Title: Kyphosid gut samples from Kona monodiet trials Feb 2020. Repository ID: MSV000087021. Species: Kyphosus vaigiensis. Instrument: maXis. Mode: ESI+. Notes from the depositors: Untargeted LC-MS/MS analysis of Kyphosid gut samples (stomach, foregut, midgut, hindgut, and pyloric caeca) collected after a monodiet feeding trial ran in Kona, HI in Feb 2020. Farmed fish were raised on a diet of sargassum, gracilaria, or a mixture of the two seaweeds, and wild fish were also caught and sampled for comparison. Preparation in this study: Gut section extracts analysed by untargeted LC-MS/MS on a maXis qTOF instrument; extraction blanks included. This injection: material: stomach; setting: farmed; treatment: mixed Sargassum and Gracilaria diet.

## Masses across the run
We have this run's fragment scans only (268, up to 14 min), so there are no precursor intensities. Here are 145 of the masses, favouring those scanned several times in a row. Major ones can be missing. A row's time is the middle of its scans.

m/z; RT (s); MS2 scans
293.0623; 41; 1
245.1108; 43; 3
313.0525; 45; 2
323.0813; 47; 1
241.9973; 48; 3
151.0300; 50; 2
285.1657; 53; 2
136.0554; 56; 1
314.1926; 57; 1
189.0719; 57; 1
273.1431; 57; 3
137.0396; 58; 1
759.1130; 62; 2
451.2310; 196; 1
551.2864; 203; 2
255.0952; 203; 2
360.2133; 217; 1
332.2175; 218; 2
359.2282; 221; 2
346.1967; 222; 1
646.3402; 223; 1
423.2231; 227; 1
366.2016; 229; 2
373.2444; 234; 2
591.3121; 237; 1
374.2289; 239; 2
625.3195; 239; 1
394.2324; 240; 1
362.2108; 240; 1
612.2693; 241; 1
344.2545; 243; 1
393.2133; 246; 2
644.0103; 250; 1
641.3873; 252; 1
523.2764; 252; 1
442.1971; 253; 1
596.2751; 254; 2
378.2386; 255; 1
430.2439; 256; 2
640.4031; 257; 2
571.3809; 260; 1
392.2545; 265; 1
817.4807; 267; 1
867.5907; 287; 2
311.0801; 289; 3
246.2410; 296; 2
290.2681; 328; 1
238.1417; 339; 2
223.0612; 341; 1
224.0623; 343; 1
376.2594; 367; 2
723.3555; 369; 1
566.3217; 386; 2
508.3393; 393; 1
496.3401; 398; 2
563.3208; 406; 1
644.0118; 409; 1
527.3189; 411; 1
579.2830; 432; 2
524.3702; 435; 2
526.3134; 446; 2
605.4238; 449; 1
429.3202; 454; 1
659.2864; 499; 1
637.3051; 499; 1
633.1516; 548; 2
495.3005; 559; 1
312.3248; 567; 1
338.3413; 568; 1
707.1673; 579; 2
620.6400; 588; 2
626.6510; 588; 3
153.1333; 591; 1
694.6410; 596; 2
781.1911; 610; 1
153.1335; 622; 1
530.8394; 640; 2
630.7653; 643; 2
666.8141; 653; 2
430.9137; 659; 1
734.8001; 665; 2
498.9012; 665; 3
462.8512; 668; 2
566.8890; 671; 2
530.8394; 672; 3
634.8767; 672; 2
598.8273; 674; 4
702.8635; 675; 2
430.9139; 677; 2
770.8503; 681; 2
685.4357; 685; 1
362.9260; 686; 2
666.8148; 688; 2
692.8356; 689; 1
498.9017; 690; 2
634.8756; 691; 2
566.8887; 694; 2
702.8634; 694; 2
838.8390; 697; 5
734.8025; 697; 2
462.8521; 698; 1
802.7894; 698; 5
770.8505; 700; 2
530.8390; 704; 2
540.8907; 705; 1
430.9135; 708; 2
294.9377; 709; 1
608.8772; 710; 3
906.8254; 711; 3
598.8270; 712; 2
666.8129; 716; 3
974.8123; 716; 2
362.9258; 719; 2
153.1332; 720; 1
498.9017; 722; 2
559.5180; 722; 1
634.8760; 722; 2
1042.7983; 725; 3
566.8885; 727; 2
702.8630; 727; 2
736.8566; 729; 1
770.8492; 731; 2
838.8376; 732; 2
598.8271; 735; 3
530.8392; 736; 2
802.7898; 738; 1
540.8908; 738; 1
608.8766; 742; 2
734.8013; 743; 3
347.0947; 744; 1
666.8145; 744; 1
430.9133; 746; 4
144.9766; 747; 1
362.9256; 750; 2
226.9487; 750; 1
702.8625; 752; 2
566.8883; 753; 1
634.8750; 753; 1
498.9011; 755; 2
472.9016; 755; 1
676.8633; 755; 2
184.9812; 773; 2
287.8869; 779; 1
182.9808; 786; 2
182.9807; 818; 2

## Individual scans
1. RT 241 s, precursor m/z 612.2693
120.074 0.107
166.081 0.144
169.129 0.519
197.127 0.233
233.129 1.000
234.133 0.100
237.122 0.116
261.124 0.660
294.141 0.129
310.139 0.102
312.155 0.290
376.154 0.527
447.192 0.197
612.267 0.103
Ion C27H42N5O9S+, likely [M+H]+ of C27H41N5O9S; structure open. Class: Carboxylic acids and derivatives.
Assigned peaks: 612.267 C27H42N5O9S+ (precursor) | 376.154 C15H26N3O6S+ | 312.155 C14H22N3O5+ | 310.139 C14H20N3O5+ | 294.141 C9H20N5O6+ | 261.124 C14H17N2O3+ | 233.129 C13H17N2O2+ | 197.127 C8H15N5O+• | 166.081 C10H14S+•

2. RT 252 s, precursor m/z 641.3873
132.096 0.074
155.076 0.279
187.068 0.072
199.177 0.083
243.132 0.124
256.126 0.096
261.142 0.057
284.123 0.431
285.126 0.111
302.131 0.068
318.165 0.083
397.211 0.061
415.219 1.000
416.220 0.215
Ion C30H53N6O9+, likely [M+H]+ of C30H52N6O9; structure open.
Assigned peaks: 415.219 C18H31N4O7+ | 318.165 C13H24N3O6+ | 302.131 C7H20N5O8+ | 243.132 C9H17N5O3+•

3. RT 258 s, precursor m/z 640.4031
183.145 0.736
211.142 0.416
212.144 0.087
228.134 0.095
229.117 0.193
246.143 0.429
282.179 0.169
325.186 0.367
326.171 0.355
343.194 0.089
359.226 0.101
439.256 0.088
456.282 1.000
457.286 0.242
Ion C30H54N7O8+, likely [M+H]+ of C30H53N7O8; structure open. Class: Polypeptides.
Assigned peaks: 456.282 C21H38N5O6+ | 439.256 C21H35N4O6+ | 359.226 C11H31N6O7+ | 343.194 C10H27N6O7+ | 228.134 C10H18N3O3+

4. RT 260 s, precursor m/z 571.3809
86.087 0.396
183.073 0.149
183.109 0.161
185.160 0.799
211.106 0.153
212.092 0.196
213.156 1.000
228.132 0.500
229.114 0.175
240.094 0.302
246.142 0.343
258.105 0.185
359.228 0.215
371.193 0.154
Ion C27H51N6O7+, likely [M+H]+ of C27H50N6O7; structure open.

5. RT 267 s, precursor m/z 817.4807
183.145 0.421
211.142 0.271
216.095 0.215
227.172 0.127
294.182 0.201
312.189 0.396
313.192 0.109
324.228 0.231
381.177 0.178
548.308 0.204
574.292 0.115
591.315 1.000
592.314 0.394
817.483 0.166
Ion C40H65N8O10+, likely [M+H]+ of C40H64N8O10; structure open.
Assigned peaks: 817.483 C40H65N8O10+ (precursor) | 592.314 C31H46NO10+ | 574.292 C30H42N2O9+• | 548.308 C27H42N5O7+ | 324.228 C17H30N3O3+ | 312.189 C10H26N5O6+ | 294.182 C15H24N3O3+ | 227.172 C8H19N8+

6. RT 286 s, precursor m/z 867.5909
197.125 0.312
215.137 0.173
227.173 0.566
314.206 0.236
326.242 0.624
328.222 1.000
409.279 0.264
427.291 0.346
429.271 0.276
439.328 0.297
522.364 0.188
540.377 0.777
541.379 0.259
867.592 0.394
Ion C43H79N8O10+, likely [M+H]+ of C43H78N8O10; structure open.
Assigned peaks: 867.592 C43H79N8O10+ (precursor) | 227.173 C8H19N8+ | 197.125 C5H17N4O4+

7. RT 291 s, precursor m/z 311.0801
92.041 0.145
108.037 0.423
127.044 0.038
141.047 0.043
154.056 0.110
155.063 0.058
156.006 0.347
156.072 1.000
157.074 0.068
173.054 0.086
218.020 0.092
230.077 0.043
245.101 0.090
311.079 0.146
Likely Sulfadimethoxine, COc1cc(NS(=O)(=O)c2ccc(N)cc2)nc(OC)n1 or a close isomer (C12H14N4O4S, [M+H]+).
Ranked candidates for C12H14N4O4S [M+H]+: Sulfadimethoxine, COc1cc(NS(=O)(=O)c2ccc(N)cc2)nc(OC)n1, p=0.24 | Sulfadoxine, COc1ncnc(NS(=O)(=O)c2ccc(N)cc2)c1OC, p=0.11 | sulphamoprine, COc1cc(OC)nc(NS(=O)(=O)c2ccc(N)cc2)n1, p=0.03 | not listed, p=0.62
Assigned peaks: 311.079 C12H15N4O4S+ (precursor) | 155.063 C7H11N2S+ | 154.056 C7H10N2S+• | 141.047 C6H9N2S+

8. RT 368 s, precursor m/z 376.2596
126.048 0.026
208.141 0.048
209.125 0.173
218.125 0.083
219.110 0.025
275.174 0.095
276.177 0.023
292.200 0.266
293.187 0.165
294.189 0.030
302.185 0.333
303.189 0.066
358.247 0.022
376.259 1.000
Likely CC(C)(C)C(=O)Nc1cc(NC(=O)C(C)(C)C)cc(NC(=O)C(C)(C)C)c1 (C21H33N3O3, [M+H]+). A better scan would help confirm this.
Ranked candidates for C21H33N3O3 [M+H]+: CC(C)(C)C(=O)Nc1cc(NC(=O)C(C)(C)C)cc(NC(=O)C(C)(C)C)c1, p=0.72 | not listed, p=0.28
Assigned peaks: 376.259 C21H34N3O3+ (precursor) | 358.247 C21H32N3O2+ loss of H2O | 302.185 C17H24N3O2+ loss of C4H10O | 293.187 C16H25N2O3+ loss of C5H9N | 292.200 C16H26N3O2+ (*Nc1cc(NC(=O)C(C)(C)C)cc(NC(=O)C(C)(C)C)c1) | 275.174 C16H23N2O2+ (*c1cc(NC(=O)C(C)(C)C)cc(NC(=O)C(C)(C)C)c1)

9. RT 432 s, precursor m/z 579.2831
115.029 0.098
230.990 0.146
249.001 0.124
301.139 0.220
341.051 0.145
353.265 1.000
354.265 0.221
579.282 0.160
Probably SQMG 16:0, C25H48O11S, as [M+Na]+.
Assigned peaks: 579.282 C25H48NaO11S+ (precursor) | 353.265 C19H38NaO4+ | 341.051 C9H18NaO10S+

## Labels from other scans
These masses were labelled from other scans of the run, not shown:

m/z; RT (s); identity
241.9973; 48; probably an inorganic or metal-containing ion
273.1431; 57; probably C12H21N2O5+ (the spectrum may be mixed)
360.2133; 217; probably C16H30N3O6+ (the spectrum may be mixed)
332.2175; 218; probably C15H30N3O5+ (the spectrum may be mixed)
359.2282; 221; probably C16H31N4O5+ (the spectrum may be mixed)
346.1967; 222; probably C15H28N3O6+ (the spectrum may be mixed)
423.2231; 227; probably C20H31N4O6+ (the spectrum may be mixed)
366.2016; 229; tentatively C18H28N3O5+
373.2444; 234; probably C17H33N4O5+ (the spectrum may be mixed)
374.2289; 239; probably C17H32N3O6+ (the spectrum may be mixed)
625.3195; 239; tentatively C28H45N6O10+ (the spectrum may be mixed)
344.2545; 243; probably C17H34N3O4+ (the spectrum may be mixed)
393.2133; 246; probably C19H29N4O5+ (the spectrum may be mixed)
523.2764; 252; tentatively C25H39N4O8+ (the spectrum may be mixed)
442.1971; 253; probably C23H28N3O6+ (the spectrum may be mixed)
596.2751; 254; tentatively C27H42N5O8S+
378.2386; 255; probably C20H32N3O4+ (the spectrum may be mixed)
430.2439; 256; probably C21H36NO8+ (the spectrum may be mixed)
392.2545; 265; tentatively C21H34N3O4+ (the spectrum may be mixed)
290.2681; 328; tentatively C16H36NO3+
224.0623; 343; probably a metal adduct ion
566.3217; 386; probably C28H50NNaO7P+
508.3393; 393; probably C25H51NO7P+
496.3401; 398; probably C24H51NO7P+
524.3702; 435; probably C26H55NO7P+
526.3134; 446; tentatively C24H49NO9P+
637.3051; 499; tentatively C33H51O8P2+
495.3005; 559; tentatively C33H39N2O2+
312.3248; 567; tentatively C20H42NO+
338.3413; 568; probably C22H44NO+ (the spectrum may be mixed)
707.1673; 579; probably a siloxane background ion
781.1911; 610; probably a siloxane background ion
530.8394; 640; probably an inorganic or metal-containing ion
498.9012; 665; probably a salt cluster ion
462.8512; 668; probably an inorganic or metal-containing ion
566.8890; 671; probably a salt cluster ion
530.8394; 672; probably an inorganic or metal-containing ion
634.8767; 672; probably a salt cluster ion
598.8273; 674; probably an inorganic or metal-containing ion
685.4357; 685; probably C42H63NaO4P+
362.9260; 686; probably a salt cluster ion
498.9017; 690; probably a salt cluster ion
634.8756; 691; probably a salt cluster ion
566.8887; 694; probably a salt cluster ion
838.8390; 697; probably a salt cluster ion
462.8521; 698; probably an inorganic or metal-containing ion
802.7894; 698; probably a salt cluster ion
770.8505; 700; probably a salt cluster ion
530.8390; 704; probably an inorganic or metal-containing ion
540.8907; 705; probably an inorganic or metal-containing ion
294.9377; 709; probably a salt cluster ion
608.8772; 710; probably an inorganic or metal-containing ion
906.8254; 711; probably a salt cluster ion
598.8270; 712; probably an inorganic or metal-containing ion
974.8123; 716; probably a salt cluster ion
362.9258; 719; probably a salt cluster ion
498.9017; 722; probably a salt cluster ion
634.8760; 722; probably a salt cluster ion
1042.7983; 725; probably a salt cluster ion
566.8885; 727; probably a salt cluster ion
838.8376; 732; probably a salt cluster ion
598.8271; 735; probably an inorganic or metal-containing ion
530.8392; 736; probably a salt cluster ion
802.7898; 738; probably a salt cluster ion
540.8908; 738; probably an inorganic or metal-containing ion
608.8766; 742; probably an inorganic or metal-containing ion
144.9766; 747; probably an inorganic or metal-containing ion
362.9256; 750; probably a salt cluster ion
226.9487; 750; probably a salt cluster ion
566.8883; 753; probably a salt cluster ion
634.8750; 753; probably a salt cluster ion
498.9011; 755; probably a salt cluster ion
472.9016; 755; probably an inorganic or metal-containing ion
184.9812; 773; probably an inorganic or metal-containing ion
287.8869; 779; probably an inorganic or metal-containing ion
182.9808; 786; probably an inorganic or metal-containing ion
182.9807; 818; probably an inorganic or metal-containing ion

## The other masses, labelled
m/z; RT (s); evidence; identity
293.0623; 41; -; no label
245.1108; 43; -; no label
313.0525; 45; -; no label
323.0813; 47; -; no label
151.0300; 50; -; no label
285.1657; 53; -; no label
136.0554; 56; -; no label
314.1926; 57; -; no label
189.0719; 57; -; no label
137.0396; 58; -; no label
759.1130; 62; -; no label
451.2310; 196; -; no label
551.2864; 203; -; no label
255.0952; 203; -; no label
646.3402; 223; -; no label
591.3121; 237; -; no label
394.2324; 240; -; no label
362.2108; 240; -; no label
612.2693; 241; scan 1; probably C27H41N5O9S [M+H]+
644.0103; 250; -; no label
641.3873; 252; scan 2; probably C30H52N6O9 [M+H]+
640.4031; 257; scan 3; probably C30H53N7O8 [M+H]+
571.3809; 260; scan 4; probably C27H50N6O7 [M+H]+
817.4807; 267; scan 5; probably C40H64N8O10 [M+H]+
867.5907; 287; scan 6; probably C43H78N8O10 [M+H]+
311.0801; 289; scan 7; likely Sulfadimethoxine or an isomer, C12H14N4O4S [M+H]+, often an added standard
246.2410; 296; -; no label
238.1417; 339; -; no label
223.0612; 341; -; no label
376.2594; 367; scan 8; likely CC(C)(C)C(=O)Nc1cc(NC(=O)C(C)(C)C)cc(NC(=O)C(C)(C)C)c1, C21H33N3O3 [M+H]+, usually a lab contaminant
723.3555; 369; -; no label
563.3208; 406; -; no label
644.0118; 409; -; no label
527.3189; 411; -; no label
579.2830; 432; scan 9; likely SQMG 16:0, C25H48O11S [M+Na]+
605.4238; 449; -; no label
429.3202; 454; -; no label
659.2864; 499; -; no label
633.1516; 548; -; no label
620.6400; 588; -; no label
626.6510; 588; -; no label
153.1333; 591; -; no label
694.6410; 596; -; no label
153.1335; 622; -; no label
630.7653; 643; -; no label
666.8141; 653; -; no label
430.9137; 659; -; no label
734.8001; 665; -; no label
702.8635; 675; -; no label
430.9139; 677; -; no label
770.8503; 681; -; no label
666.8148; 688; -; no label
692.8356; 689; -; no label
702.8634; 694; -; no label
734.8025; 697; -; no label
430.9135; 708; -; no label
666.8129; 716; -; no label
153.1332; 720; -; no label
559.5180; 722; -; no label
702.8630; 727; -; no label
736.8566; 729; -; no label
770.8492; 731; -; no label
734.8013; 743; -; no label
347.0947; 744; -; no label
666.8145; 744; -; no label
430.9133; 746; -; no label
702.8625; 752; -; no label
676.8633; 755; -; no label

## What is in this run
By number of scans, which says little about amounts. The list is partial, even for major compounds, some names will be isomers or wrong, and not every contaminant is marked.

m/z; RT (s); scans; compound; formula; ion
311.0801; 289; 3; likely Sulfadimethoxine or an isomer, often an added standard; C12H14N4O4S; [M+H]+
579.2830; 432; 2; likely SQMG 16:0; C25H48O11S; [M+Na]+
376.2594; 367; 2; likely CC(C)(C)C(=O)Nc1cc(NC(=O)C(C)(C)C)cc(NC(=O)C(C)(C)C)c1, usually a lab contaminant; C21H33N3O3; [M+H]+